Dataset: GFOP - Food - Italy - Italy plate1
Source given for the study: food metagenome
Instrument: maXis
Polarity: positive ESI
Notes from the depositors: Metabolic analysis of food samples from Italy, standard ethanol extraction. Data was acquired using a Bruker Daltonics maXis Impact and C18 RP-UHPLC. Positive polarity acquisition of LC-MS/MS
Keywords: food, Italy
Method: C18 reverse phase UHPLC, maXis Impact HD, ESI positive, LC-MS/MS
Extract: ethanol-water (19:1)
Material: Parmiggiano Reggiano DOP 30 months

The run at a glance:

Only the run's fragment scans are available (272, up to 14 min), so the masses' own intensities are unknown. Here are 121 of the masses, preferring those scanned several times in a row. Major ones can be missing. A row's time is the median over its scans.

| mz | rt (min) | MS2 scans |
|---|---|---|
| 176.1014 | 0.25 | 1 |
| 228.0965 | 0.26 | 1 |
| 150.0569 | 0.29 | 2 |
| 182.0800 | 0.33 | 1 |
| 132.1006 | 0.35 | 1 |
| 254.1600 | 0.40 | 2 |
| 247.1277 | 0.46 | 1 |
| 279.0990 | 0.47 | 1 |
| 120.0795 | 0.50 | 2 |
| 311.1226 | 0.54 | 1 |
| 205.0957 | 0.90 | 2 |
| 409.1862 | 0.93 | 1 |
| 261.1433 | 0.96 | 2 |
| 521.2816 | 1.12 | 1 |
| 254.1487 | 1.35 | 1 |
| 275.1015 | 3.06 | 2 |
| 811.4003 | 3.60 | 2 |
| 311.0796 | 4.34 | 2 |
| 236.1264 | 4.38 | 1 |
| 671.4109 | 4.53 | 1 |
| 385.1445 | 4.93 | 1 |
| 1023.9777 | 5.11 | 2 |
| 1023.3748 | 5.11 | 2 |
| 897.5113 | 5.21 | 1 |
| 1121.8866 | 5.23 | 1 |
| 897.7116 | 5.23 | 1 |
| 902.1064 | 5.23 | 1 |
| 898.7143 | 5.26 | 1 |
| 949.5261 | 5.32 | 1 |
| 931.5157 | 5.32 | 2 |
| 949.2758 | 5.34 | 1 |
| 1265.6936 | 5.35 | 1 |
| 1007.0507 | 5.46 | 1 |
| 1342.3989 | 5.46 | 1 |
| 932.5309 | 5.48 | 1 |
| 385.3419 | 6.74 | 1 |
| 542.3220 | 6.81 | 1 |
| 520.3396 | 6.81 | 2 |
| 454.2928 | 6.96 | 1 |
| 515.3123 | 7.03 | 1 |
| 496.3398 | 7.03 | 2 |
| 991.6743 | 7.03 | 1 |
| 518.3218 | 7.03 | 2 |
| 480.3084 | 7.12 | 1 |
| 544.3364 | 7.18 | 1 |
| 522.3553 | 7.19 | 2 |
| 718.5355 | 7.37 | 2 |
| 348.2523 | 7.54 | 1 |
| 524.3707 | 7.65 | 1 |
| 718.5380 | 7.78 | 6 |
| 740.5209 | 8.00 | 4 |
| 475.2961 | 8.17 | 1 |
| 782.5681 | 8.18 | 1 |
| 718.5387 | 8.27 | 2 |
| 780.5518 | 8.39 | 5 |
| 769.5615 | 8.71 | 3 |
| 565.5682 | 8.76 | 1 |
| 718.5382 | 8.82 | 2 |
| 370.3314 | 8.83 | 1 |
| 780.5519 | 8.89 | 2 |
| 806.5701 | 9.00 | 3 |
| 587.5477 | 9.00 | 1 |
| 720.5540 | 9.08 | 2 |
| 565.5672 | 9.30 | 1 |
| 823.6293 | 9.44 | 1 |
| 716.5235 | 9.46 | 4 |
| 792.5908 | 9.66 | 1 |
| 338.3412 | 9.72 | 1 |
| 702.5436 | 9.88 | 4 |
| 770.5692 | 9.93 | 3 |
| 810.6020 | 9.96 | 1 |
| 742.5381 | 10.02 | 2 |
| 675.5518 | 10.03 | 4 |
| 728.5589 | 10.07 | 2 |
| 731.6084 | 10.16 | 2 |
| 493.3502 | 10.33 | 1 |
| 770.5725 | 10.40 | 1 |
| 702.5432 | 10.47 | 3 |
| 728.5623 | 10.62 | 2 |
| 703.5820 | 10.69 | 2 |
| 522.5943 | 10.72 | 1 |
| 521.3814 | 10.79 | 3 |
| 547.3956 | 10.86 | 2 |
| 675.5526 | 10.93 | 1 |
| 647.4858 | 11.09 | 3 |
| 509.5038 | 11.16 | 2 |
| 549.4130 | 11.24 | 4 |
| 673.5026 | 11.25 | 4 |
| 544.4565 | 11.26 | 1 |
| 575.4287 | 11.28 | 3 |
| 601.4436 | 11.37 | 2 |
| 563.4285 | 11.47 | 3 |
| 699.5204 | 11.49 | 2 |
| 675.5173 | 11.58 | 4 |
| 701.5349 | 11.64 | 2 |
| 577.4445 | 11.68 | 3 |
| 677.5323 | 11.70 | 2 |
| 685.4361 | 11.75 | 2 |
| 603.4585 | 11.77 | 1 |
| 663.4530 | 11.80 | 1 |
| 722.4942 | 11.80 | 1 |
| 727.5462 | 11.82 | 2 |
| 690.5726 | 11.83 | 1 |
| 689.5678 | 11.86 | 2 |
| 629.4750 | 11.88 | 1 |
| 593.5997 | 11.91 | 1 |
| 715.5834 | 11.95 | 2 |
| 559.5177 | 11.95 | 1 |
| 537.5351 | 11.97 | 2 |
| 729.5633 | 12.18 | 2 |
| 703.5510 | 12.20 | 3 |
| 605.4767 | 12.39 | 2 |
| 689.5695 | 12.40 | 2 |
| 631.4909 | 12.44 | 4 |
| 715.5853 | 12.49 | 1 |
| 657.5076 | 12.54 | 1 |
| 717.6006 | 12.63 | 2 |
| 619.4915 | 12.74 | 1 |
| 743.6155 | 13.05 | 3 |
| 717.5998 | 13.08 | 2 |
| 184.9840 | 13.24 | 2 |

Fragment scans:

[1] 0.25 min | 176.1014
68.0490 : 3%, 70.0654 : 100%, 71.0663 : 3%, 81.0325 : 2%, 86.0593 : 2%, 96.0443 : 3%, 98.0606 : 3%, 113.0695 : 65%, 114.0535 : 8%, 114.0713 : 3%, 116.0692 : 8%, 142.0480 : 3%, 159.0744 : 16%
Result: Neutral formula C6H13N3O3 ([M+H]+); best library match Citrulline, SMILES NC(=O)NCCCC(N)C(=O)O.
Peak assignments: 159.0744 C6H11N2O3+ (NH3 lost); 116.0692 C5H10NO2+ from *CCCC(N)C(=O)O; 114.0535 C5H8NO2+ (CH6N2O lost); 113.0695 C5H9N2O+ (CH5NO2 lost); 96.0443 C5H6NO+; 86.0593 C4H8NO+ (C2H6N2O2 lost); 70.0654 C4H8N+ (C2H6N2O3 lost)

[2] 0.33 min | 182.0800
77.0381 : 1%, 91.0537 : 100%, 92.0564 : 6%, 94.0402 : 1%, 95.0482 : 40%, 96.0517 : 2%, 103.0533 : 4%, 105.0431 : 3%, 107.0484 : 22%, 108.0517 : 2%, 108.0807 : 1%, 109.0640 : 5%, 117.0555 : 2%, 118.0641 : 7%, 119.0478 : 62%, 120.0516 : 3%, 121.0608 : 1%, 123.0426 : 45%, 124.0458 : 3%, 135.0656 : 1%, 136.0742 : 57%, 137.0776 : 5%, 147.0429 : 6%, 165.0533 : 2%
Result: Putatively Tyrosine (C9H11NO3, [M+H]+): NC(Cc1ccc(O)cc1)C(=O)O.
Peak assignments: 165.0533 C9H9O3+ (NH3 lost); 147.0429 C9H7O2+ (H2O + NH3 lost); 136.0742 C8H10NO+ tyrosine immonium; 123.0426 C7H7O2+ (C2H5NO lost); 119.0478 C8H7O+ (CH5NO2 lost); 118.0641 C8H8N+ (CH2O2 + H2O lost); 109.0640 C7H9O+ from *Cc1ccc(O)cc1; 107.0484 C7H7O+ hydroxybenzyl; 103.0533 C8H7+ (CH5NO3 lost); 95.0482 C6H7O+ from *c1ccc(O)cc1; 91.0537 C7H7+ benzyl/tropylium; 77.0381 C6H5+ phenyl

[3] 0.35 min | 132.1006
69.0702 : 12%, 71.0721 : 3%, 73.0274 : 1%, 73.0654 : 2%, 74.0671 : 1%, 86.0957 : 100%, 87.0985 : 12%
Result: [M+H]+ of C6H13NO2; a weak lead is Leucine, CC(C)CC(N)C(=O)O or something close to it.
Peak assignments: 86.0957 C5H12N+ (CH2O2 lost); 69.0702 C5H9+ (CH5NO2 lost)

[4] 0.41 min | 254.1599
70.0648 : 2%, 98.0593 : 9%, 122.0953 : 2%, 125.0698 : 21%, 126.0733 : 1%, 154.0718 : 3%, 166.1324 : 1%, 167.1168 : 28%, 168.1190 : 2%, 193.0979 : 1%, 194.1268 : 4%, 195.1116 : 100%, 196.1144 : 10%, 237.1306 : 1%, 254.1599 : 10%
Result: [M+H]+ of C11H19N5O2; a weak lead is Verpacamide A, NC(N)=NCCCC1NC(=O)C2CCCN2C1=O or something close to it.
Peak assignments: 254.1599 C11H20N5O2+ (precursor); 195.1116 C10H15N2O2+ (CH5N3 lost); 167.1168 C9H15N2O+ (C2H5N3O lost); 125.0698 C6H9N2O+ (C5H11N3O lost); 98.0593 C5H8NO+ (C6H12N4O lost)

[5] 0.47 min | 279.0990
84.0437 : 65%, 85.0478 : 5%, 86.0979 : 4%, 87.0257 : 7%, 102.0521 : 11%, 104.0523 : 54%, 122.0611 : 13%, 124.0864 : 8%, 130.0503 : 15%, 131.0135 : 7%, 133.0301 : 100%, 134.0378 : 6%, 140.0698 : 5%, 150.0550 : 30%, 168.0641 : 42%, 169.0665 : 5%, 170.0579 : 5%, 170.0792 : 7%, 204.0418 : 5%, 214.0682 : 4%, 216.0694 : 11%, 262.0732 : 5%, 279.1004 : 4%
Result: Tentative: gamma-Glutamylmethionine (C10H18N2O5S, [M+H]+), CSCCC(N=C(O)CCC(N)C(=O)O)C(=O)O, or a close isomer.
Peak assignments: 279.1004 C10H19N2O5S+ (precursor); 262.0732 C10H16NO5S+ (NH3 lost); 216.0694 C9H14NO3S+ (CH5NO2 lost); 168.0641 C8H10NO3+; 150.0550 C8H8NO2+; 133.0301 C5H9O2S+ (C5H10N2O3 lost); 130.0503 C5H8NO3+ (C5H11NO2S lost); 122.0611 C4H12NOS+ (C6H7NO4 lost); 104.0523 C4H10NS+ (C6H9NO5 lost); 87.0257 C4H7S+ (C6H12N2O5 lost); 84.0437 C4H6NO+ (C6H13NO4S lost)

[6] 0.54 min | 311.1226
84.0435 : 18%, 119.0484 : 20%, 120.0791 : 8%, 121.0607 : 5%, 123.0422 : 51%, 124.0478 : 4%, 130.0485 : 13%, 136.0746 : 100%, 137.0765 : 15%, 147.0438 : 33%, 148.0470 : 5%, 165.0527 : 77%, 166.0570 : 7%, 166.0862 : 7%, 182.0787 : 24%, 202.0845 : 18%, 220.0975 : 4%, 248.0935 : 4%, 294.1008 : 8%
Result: [M+H]+ of Glutamyltyrosine (C14H18N2O6); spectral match. NC(CCC(=O)NC(Cc1ccc(O)cc1)C(=O)O)C(=O)O.
Peak assignments: 202.0845 C12H12NO2+ (C2H7NO4 lost); 182.0787 C9H12NO3+ from *NC(Cc1ccc(O)cc1)C(=O)O; 165.0527 C9H9O3+ from *C(Cc1ccc(O)cc1)C(=O)O; 147.0438 C9H7O2+ (C5H12N2O4 lost); 136.0746 C8H10NO+ tyrosine immonium; 130.0485 C5H8NO3+ from *C(=O)CCC(N)C(=O)O; 123.0422 C7H7O2+ (C7H12N2O4 lost); 119.0484 C8H7O+ (C6H12N2O5 lost); 84.0435 C4H6NO+

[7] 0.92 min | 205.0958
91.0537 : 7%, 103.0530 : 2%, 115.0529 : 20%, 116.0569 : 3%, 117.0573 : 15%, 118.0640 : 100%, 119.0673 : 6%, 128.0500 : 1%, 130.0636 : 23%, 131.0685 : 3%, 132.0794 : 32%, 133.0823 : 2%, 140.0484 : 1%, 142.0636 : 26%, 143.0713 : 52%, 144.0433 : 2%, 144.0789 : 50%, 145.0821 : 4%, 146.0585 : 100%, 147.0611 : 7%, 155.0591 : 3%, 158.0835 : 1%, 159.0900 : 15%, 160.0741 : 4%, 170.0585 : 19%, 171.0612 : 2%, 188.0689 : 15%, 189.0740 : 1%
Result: [M+H]+, C11H12N2O2, NC(Cc1c[nH]c2ccccc12)C(=O)O, Tryptophan [level 2].
Peak assignments: 188.0689 C11H10NO2+ (NH3 lost); 170.0585 C11H8NO+ (H2O + NH3 lost); 159.0900 C10H11N2+ tryptophan immonium; 146.0585 C9H8NO+ (C2H5NO lost); 144.0789 C10H10N+ (CH3NO2 lost); 142.0636 C10H8N+ (CH5NO2 lost); 132.0794 C9H10N+ from *Cc1c[nH]c2ccccc12; 130.0636 C9H8N+ indolylmethyl (quinolinium); 118.0640 C8H8N+ from *c1c[nH]c2ccccc12; 115.0529 C9H7+ (C2H6N2O2 lost); 91.0537 C7H7+ (C4H6N2O2 lost)

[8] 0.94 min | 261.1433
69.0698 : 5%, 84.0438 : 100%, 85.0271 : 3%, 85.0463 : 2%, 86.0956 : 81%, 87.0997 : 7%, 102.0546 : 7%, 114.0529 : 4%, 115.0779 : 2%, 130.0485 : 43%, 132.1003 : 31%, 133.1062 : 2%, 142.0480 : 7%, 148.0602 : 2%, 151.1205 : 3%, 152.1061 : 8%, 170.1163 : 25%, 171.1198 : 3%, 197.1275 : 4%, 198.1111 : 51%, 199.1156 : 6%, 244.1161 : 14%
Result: C11H20N2O5, seen as [M+H]+. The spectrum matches gamma-Glutamylleucine, CC(C)CC(NC(=O)CCC(N)C(=O)O)C(=O)O (MSI level 2). Isomers are not excluded.
Peak assignments: 244.1161 C11H18NO5+ (NH3 lost); 198.1111 C10H16NO3+ (CH5NO2 lost); 197.1275 C10H17N2O2+ (CH2O2 + H2O lost); 170.1163 C9H16NO2+ (C2H5NO3 lost); 152.1061 C9H14NO+ (C2H7NO4 lost); 142.0480 C6H8NO3+ (C5H13NO2 lost); 132.1003 C6H14NO2+ (C5H7NO3 lost); 130.0485 C5H8NO3+ (C6H13NO2 lost); 114.0529 C5H8NO2+ (C6H13NO3 lost); 86.0956 C5H12N+ (C6H9NO5 lost); 84.0438 C4H6NO+ (C7H15NO4 lost)

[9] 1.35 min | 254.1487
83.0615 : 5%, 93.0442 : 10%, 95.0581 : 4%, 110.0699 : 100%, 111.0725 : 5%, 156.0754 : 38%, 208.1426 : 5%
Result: 2-(hexanoylamino)-3-(1H-imidazol-5-yl)propanoic acid, CCCCCC(=O)NC(Cc1cnc[nH]1)C(=O)O or a close isomer (C12H19N3O3, [M+H]+).
Ranked candidates for C12H19N3O3 [M+H]+: 2-(hexanoylamino)-3-(1H-imidazol-5-yl)propanoic acid, CCCCCC(=O)NC(Cc1cnc[nH]1)C(=O)O: 0.37; His-C6:0, CCCCCC(=O)NC(Cc1ncc[nH]1)C(=O)O: 0.04; none of these: 0.59
Peak assignments: 208.1426 C11H18N3O+ (CH2O2 lost); 156.0754 C6H10N3O2+ (C6H10O lost); 110.0699 C5H8N3+ (C7H12O3 lost); 93.0442 C5H5N2+ (C7H15NO3 lost); 83.0615 C4H7N2+ (C8H13NO3 lost)

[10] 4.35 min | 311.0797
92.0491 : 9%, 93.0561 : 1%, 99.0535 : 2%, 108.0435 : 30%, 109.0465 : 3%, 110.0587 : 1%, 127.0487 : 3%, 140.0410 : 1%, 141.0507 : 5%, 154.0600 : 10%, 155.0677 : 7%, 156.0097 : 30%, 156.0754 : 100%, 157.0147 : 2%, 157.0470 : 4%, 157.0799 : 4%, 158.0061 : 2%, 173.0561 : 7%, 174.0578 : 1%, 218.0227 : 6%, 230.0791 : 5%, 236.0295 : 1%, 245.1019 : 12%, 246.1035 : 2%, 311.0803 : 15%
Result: Likely Sulfadimethoxine, COc1cc(NS(=O)(=O)c2ccc(N)cc2)nc(OC)n1 (C12H14N4O4S, [M+H]+).
Ranked candidates for C12H14N4O4S [M+H]+: Sulfadimethoxine, COc1cc(NS(=O)(=O)c2ccc(N)cc2)nc(OC)n1: 0.79; sulphamoprine, COc1cc(OC)nc(NS(=O)(=O)c2ccc(N)cc2)n1: 0.09; Sulfadoxine, COc1ncnc(NS(=O)(=O)c2ccc(N)cc2)c1OC: 0.05; none of these: 0.07
Peak assignments: 311.0803 C12H15N4O4S+ (precursor); 245.1019 C12H13N4O2+ (H2O2S lost); 218.0227 C6H8N3O4S+ from *S(=O)(=O)Nc1cc(OC)nc(OC)n1; 173.0561 C6H9N2O4+ (C6H6N2S lost); 156.0754 C6H10N3O2+ from *Nc1cc(OC)nc(OC)n1; 156.0097 C6H6NO2S+ from *S(=O)(=O)c1ccc(N)cc1; 154.0600 C6H8N3O2+ from *Nc1cc(OC)nc(OC)n1; 108.0435 C6H6NO+; 92.0491 C6H6N+ from *c1ccc(N)cc1

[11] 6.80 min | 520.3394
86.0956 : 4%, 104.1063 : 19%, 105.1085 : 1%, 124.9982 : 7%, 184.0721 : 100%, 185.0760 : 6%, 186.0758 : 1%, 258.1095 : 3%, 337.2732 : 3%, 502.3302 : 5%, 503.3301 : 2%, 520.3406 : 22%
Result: Fragments are those of a lysophosphatidylcholine. Mass fits LPC 18:2, C26H50NO7P, as [M+H]+.
Peak assignments: 520.3406 C26H51NO7P+ (precursor); 502.3302 C26H49NO6P+ (H2O lost); 124.9982 C2H6O4P+; 104.1063 C5H14NO+

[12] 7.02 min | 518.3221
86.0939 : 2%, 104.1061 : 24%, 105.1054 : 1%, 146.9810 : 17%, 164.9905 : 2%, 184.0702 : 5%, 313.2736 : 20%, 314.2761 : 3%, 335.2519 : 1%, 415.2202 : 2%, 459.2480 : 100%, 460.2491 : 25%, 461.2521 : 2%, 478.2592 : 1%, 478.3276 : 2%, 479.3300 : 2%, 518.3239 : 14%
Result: [M+Na]+ of C24H50NO7P. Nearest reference: LPC 16:0; the fit is partial.
Peak assignments: 459.2480 C21H41NaO7P+ (C3H9N lost); 415.2202 C19H37NaO6P+ (C5H13NO lost); 146.9810 C2H5NaO4P+; 104.1061 C5H14NO+; 86.0939 C5H12N+

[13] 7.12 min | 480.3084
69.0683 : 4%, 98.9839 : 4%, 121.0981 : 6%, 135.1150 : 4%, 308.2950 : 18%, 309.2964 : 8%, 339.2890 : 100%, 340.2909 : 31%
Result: LPE 18:1, C23H46NO7P, [M+H]+; lysophosphatidylethanolamine by its class-specific fragments.
Peak assignments: 339.2890 C21H39O3+ (C2H8NO4P lost); 308.2950 C20H38NO+ (C3H9O6P lost); 98.9839 H4O4P+; 69.0683 C5H9+

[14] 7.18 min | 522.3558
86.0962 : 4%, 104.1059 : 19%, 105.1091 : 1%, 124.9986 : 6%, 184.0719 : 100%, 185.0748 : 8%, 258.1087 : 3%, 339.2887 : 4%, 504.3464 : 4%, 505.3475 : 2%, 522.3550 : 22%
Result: LPC 18:1, C26H52NO7P, [M+H]+; lysophosphatidylcholine by its class-specific fragments.
Peak assignments: 522.3550 C26H53NO7P+ (precursor); 504.3464 C26H51NO6P+ (H2O lost); 339.2887 C21H39O3+ (C5H14NO4P lost); 184.0719 C5H15NO4P+; 124.9986 C2H6O4P+; 104.1059 C5H14NO+

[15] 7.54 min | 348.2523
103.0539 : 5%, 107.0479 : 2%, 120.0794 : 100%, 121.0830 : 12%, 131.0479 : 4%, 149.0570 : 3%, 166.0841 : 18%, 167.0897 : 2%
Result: Level 2: N-Dodecanoylphenylalanine | C21H33NO3 | [M+H]+ | c1ccccc1CC(NC(=O)CCCCCCCCCCC)C(=O)O The spectrum does not place double bonds or branches.
Peak assignments: 166.0841 C9H12NO2+ (C12H22O lost); 149.0570 C9H9O2+ (C12H25NO lost); 131.0479 C9H7O+; 120.0794 C8H10N+; 107.0479 C7H7O+; 103.0539 C8H7+

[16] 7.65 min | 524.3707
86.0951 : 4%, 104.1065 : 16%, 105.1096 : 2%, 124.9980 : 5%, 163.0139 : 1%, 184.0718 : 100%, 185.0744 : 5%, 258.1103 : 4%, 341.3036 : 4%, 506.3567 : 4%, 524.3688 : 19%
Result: Level 3: LPC 18:0 | C26H54NO7P | [M+H]+. Branching and the place of the chain on the backbone are not determined.
Peak assignments: 524.3688 C26H55NO7P+ (precursor); 341.3036 C21H41O3+ (C5H14NO4P lost); 184.0718 C5H15NO4P+; 124.9980 C2H6O4P+; 104.1065 C5H14NO+

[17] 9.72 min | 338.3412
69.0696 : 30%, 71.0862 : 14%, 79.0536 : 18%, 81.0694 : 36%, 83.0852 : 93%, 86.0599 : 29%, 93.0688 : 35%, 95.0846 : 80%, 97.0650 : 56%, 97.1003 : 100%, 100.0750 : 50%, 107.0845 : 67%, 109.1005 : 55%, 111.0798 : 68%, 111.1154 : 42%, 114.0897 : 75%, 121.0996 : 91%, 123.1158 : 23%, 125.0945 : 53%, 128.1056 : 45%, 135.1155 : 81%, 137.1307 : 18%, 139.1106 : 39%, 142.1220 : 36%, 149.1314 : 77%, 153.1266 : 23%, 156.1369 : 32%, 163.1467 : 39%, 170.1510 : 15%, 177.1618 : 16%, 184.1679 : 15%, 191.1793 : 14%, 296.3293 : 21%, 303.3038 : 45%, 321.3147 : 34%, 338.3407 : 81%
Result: [M+H]+ of FA 22:1 amide, C22H43NO; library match, given at the level the spectrum supports.
Peak assignments: 338.3407 C22H44NO+ (precursor); 321.3147 C22H41O+ (NH3 lost); 303.3038 C22H39+ (H2O + NH3 lost); 184.1679 C11H22NO+ (C11H22 lost); 177.1618 C13H21+; 170.1510 C10H20NO+ (C12H24 lost); 163.1467 C12H19+; 156.1369 C9H18NO+ (C13H26 lost); 153.1266 C10H17O+ (C12H27N lost); 149.1314 C11H17+; 142.1220 C8H16NO+ (C14H28 lost); 139.1106 C9H15O+ (C13H29N lost); 137.1307 C10H17+; 135.1155 C10H15+; 128.1056 C7H14NO+; 125.0945 C8H13O+; 123.1158 C9H15+; 121.0996 C9H13+; 114.0897 C6H12NO+; 111.1154 C8H15+; 111.0798 C7H11O+; 109.1005 C8H13+; 107.0845 C8H11+; 100.0750 C5H10NO+; 97.1003 C7H13+; 97.0650 C6H9O+; 95.0846 C7H11+; 93.0688 C7H9+; 86.0599 C4H8NO+; 83.0852 C6H11+; 81.0694 C6H9+; 71.0862 C5H11+; 69.0696 C5H9+

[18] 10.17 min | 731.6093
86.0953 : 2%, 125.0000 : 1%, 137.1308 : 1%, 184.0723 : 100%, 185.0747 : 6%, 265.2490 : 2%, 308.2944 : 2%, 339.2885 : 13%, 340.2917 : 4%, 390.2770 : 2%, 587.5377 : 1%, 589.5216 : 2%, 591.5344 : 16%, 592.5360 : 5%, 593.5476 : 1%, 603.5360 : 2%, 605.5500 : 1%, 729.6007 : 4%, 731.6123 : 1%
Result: Lipid: SM 36:1;O2 (C41H83N2O6P, [M+H]+). Sum composition; the individual chains are not resolved.

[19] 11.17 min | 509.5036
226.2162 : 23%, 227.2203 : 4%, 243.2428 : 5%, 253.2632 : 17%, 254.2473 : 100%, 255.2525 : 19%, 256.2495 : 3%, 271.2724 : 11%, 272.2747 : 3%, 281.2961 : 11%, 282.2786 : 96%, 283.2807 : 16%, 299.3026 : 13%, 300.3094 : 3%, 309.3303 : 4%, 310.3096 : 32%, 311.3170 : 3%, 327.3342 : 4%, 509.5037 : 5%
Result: [M+H]+ of C32H64N2O2; a weak lead is N-[2-(tetradecanoylamino)ethyl]hexadecanamide, CCCCCCCCCCCCCCCC(=O)NCCNC(=O)CCCCCCCCCCCCC or something close to it.
Peak assignments: 509.5037 C32H65N2O2+ (precursor); 310.3096 C20H40NO+ (C12H25NO lost); 299.3026 C18H39N2O+; 282.2786 C18H36NO+; 281.2961 C18H37N2+; 271.2724 C16H35N2O+; 254.2473 C16H32NO+; 253.2632 C16H33N2+; 243.2428 C14H31N2O+; 226.2162 C14H28NO+

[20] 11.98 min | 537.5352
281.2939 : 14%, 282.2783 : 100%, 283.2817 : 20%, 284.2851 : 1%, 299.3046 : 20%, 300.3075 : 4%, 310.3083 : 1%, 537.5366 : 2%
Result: [M+H]+ of C34H68N2O2; a weak lead is N-[2-(hexadecanoylamino)ethyl]hexadecanamide, CCCCCCCCCCCCCCCC(=O)NCCNC(=O)CCCCCCCCCCCCCCC or something close to it.
Peak assignments: 537.5366 C34H69N2O2+ (precursor); 299.3046 C18H39N2O+; 282.2783 C18H36NO+; 281.2939 C18H37N2+

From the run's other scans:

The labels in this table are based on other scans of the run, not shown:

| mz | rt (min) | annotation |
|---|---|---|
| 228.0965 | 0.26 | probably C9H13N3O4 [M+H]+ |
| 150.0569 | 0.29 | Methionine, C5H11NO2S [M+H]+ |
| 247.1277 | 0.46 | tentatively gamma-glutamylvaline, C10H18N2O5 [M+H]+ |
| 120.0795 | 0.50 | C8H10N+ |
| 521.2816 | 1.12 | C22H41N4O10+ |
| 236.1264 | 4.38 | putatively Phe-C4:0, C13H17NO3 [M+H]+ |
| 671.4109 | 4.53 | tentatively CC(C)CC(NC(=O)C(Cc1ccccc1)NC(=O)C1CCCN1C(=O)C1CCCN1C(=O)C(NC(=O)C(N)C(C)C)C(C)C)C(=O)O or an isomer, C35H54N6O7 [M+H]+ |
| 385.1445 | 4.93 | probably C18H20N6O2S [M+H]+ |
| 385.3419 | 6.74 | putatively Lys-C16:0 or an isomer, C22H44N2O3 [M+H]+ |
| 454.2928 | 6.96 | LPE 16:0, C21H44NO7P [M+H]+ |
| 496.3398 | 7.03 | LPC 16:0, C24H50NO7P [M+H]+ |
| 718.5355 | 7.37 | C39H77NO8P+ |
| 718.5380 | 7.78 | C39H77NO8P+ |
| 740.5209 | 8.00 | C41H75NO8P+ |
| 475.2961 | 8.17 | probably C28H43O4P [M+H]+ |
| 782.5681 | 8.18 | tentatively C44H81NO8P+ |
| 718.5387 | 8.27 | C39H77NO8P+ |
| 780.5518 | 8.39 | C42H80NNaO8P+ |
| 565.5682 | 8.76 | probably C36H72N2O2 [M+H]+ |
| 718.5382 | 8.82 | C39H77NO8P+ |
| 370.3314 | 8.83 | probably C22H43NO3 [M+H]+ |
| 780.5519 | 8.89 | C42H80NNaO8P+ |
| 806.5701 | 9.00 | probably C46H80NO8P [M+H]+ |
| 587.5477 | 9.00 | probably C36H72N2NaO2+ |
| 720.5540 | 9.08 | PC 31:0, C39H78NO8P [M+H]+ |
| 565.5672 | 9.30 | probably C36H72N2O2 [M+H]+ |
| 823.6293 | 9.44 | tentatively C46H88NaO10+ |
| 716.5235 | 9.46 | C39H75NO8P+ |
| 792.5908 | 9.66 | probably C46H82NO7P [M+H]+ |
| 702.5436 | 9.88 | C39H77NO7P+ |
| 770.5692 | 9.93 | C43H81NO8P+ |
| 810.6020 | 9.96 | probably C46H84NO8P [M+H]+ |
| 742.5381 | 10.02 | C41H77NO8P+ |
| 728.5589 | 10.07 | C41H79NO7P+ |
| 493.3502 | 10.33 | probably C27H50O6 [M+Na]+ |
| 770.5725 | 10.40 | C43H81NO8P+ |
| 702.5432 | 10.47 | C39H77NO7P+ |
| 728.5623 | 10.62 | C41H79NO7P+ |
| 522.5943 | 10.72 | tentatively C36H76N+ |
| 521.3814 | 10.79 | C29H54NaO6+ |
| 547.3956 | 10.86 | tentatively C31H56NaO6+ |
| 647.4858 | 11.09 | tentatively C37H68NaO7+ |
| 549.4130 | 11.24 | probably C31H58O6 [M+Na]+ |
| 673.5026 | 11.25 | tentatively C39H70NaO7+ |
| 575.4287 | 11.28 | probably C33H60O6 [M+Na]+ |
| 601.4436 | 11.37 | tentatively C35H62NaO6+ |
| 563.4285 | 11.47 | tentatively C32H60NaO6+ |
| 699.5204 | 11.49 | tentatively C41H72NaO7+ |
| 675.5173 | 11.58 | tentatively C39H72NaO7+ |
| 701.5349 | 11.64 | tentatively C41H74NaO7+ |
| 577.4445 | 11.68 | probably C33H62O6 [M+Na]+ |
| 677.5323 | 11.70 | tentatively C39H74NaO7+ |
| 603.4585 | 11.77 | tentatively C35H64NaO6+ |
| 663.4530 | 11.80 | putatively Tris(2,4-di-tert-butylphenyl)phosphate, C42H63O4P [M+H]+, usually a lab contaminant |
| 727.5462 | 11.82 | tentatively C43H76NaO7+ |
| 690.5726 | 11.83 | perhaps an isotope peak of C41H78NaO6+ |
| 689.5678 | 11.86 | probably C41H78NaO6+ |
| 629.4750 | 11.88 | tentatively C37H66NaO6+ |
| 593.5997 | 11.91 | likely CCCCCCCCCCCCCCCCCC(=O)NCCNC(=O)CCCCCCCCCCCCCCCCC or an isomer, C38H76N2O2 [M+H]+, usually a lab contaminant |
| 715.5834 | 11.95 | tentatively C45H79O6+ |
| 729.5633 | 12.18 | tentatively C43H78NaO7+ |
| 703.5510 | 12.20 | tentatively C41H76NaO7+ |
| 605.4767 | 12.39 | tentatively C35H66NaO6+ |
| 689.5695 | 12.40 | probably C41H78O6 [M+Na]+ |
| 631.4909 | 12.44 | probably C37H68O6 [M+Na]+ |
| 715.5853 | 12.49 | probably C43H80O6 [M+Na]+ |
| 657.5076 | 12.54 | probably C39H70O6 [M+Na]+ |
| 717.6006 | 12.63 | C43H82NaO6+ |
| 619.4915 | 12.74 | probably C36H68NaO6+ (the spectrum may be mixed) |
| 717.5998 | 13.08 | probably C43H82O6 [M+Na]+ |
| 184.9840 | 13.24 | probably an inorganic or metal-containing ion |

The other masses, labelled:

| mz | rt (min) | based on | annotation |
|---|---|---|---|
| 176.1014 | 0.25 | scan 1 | putatively Citrulline, C6H13N3O3 [M+H]+ |
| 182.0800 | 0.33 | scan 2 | putatively Tyrosine, C9H11NO3 [M+H]+ |
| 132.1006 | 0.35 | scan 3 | tentatively Leucine or an isomer, C6H13NO2 [M+H]+ |
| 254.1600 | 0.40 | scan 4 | tentatively Verpacamide A or an isomer, C11H19N5O2 [M+H]+ |
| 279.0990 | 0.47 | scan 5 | tentatively gamma-Glutamylmethionine or an isomer, C10H18N2O5S [M+H]+ |
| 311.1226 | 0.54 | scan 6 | putatively Glutamyltyrosine, C14H18N2O6 [M+H]+ |
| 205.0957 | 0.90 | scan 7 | putatively Tryptophan, C11H12N2O2 [M+H]+ |
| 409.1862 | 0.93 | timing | probably [2M+H]+ of the molecule that gives 205.0957 (putatively Tryptophan) |
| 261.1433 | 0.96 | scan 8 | putatively gamma-Glutamylleucine or an isomer, C11H20N2O5 [M+H]+ |
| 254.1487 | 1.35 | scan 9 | 2-(hexanoylamino)-3-(1H-imidazol-5-yl)propanoic acid or an isomer, C12H19N3O3 [M+H]+ |
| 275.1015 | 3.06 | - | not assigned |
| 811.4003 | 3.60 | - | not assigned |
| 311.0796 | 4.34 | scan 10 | likely Sulfadimethoxine, C12H14N4O4S [M+H]+, often an added standard |
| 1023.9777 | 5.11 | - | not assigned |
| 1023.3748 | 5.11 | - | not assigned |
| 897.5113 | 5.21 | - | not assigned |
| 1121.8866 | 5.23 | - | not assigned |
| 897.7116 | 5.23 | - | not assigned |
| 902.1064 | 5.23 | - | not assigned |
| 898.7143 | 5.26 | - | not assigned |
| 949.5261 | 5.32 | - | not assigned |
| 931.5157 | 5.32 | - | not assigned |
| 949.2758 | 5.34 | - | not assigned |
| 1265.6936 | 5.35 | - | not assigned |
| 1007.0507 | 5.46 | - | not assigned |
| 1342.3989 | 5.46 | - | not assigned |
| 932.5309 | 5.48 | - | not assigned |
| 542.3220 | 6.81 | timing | probably [M+Na]+ of the molecule that gives 520.3396 (LPC 18:2) |
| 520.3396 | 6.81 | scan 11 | LPC 18:2, C26H50NO7P [M+H]+ |
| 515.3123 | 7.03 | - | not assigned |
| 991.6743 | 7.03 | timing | probably [2M+H]+ of the molecule that gives 496.3398 (LPC 16:0) |
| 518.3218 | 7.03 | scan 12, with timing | probably [M+Na]+ of the molecule that gives 496.3398 (LPC 16:0) |
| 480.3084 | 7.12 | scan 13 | LPE 18:1, C23H46NO7P [M+H]+ |
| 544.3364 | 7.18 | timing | probably [M+Na]+ of the molecule that gives 522.3553 (LPC 18:1) |
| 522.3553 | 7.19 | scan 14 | LPC 18:1, C26H52NO7P [M+H]+ |
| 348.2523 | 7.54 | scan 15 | putatively N-Dodecanoylphenylalanine or an isomer, C21H33NO3 [M+H]+ |
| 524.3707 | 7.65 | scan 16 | LPC 18:0, C26H54NO7P [M+H]+ |
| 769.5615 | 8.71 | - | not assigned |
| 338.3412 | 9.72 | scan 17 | putatively FA 22:1 amide, C22H43NO [M+H]+, usually a lab contaminant |
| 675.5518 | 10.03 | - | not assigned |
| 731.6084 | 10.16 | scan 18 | SM 36:1;O2, C41H83N2O6P [M+H]+ |
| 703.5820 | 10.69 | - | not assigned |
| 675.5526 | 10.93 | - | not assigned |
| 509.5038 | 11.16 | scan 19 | tentatively N-[2-(tetradecanoylamino)ethyl]hexadecanamide or an isomer, C32H64N2O2 [M+H]+, usually a lab contaminant |
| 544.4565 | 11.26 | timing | probably [M+NH4]+ of the molecule that gives 549.4130 (C31H58O6) |
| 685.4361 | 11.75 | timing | probably [M+Na]+ of the molecule that gives 663.4530 (putatively Tris(2,4-di-tert-butylphenyl)phosphate), usually a lab contaminant |
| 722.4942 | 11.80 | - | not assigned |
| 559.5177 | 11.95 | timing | probably [M+Na]+ of the molecule that gives 537.5351 (tentatively N-[2-(hexadecanoylamino)ethyl]hexadecanamide or an isomer), usually a lab contaminant |
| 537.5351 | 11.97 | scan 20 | tentatively N-[2-(hexadecanoylamino)ethyl]hexadecanamide or an isomer, C34H68N2O2 [M+H]+, usually a lab contaminant |
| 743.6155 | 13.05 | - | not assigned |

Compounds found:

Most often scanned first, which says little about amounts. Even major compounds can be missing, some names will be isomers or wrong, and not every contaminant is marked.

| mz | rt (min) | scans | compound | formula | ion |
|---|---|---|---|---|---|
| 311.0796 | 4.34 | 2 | likely Sulfadimethoxine, often an added standard | C12H14N4O4S | [M+H]+ |
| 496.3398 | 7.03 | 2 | LPC 16:0 | C24H50NO7P | [M+H]+ |
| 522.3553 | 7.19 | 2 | LPC 18:1 | C26H52NO7P | [M+H]+ |
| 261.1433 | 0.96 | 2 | putatively gamma-Glutamylleucine or an isomer | C11H20N2O5 | [M+H]+ |
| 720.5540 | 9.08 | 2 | PC 31:0 | C39H78NO8P | [M+H]+ |
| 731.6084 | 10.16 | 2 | SM 36:1;O2 | C41H83N2O6P | [M+H]+ |
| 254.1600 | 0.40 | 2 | tentatively Verpacamide A or an isomer | C11H19N5O2 | [M+H]+ |
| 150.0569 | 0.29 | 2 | Methionine | C5H11NO2S | [M+H]+ |
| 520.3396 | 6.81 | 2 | LPC 18:2 | C26H50NO7P | [M+H]+ |
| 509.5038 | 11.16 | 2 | tentatively N-[2-(tetradecanoylamino)ethyl]hexadecanamide or an isomer, usually a lab contaminant | C32H64N2O2 | [M+H]+ |
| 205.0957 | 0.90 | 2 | putatively Tryptophan | C11H12N2O2 | [M+H]+ |
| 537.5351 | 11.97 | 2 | tentatively N-[2-(hexadecanoylamino)ethyl]hexadecanamide or an isomer, usually a lab contaminant | C34H68N2O2 | [M+H]+ |
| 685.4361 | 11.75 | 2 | putatively Tris(2,4-di-tert-butylphenyl)phosphate, usually a lab contaminant | C42H63O4P | probably [M+Na]+ |
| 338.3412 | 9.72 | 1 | putatively FA 22:1 amide, usually a lab contaminant | C22H43NO | [M+H]+ |
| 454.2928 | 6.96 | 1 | LPE 16:0 | C21H44NO7P | [M+H]+ |
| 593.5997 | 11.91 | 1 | likely CCCCCCCCCCCCCCCCCC(=O)NCCNC(=O)CCCCCCCCCCCCCCCCC or an isomer, usually a lab contaminant | C38H76N2O2 | [M+H]+ |
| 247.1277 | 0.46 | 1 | tentatively gamma-glutamylvaline | C10H18N2O5 | [M+H]+ |
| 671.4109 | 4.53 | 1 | tentatively CC(C)CC(NC(=O)C(Cc1ccccc1)NC(=O)C1CCCN1C(=O)C1CCCN1C(=O)C(NC(=O)C(N)C(C)C)C(C)C)C(=O)O or an isomer | C35H54N6O7 | [M+H]+ |
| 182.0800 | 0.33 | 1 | putatively Tyrosine | C9H11NO3 | [M+H]+ |
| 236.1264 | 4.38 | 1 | putatively Phe-C4:0 | C13H17NO3 | [M+H]+ |
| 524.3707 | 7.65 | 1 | LPC 18:0 | C26H54NO7P | [M+H]+ |
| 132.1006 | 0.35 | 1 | tentatively Leucine or an isomer | C6H13NO2 | [M+H]+ |
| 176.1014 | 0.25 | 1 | putatively Citrulline | C6H13N3O3 | [M+H]+ |
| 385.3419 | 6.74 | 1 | putatively Lys-C16:0 or an isomer | C22H44N2O3 | [M+H]+ |
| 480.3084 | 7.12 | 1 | LPE 18:1 | C23H46NO7P | [M+H]+ |
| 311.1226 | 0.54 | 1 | putatively Glutamyltyrosine | C14H18N2O6 | [M+H]+ |
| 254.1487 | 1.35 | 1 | 2-(hexanoylamino)-3-(1H-imidazol-5-yl)propanoic acid or an isomer | C12H19N3O3 | [M+H]+ |
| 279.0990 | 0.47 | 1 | tentatively gamma-Glutamylmethionine or an isomer | C10H18N2O5S | [M+H]+ |
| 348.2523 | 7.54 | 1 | putatively N-Dodecanoylphenylalanine or an isomer | C21H33NO3 | [M+H]+ |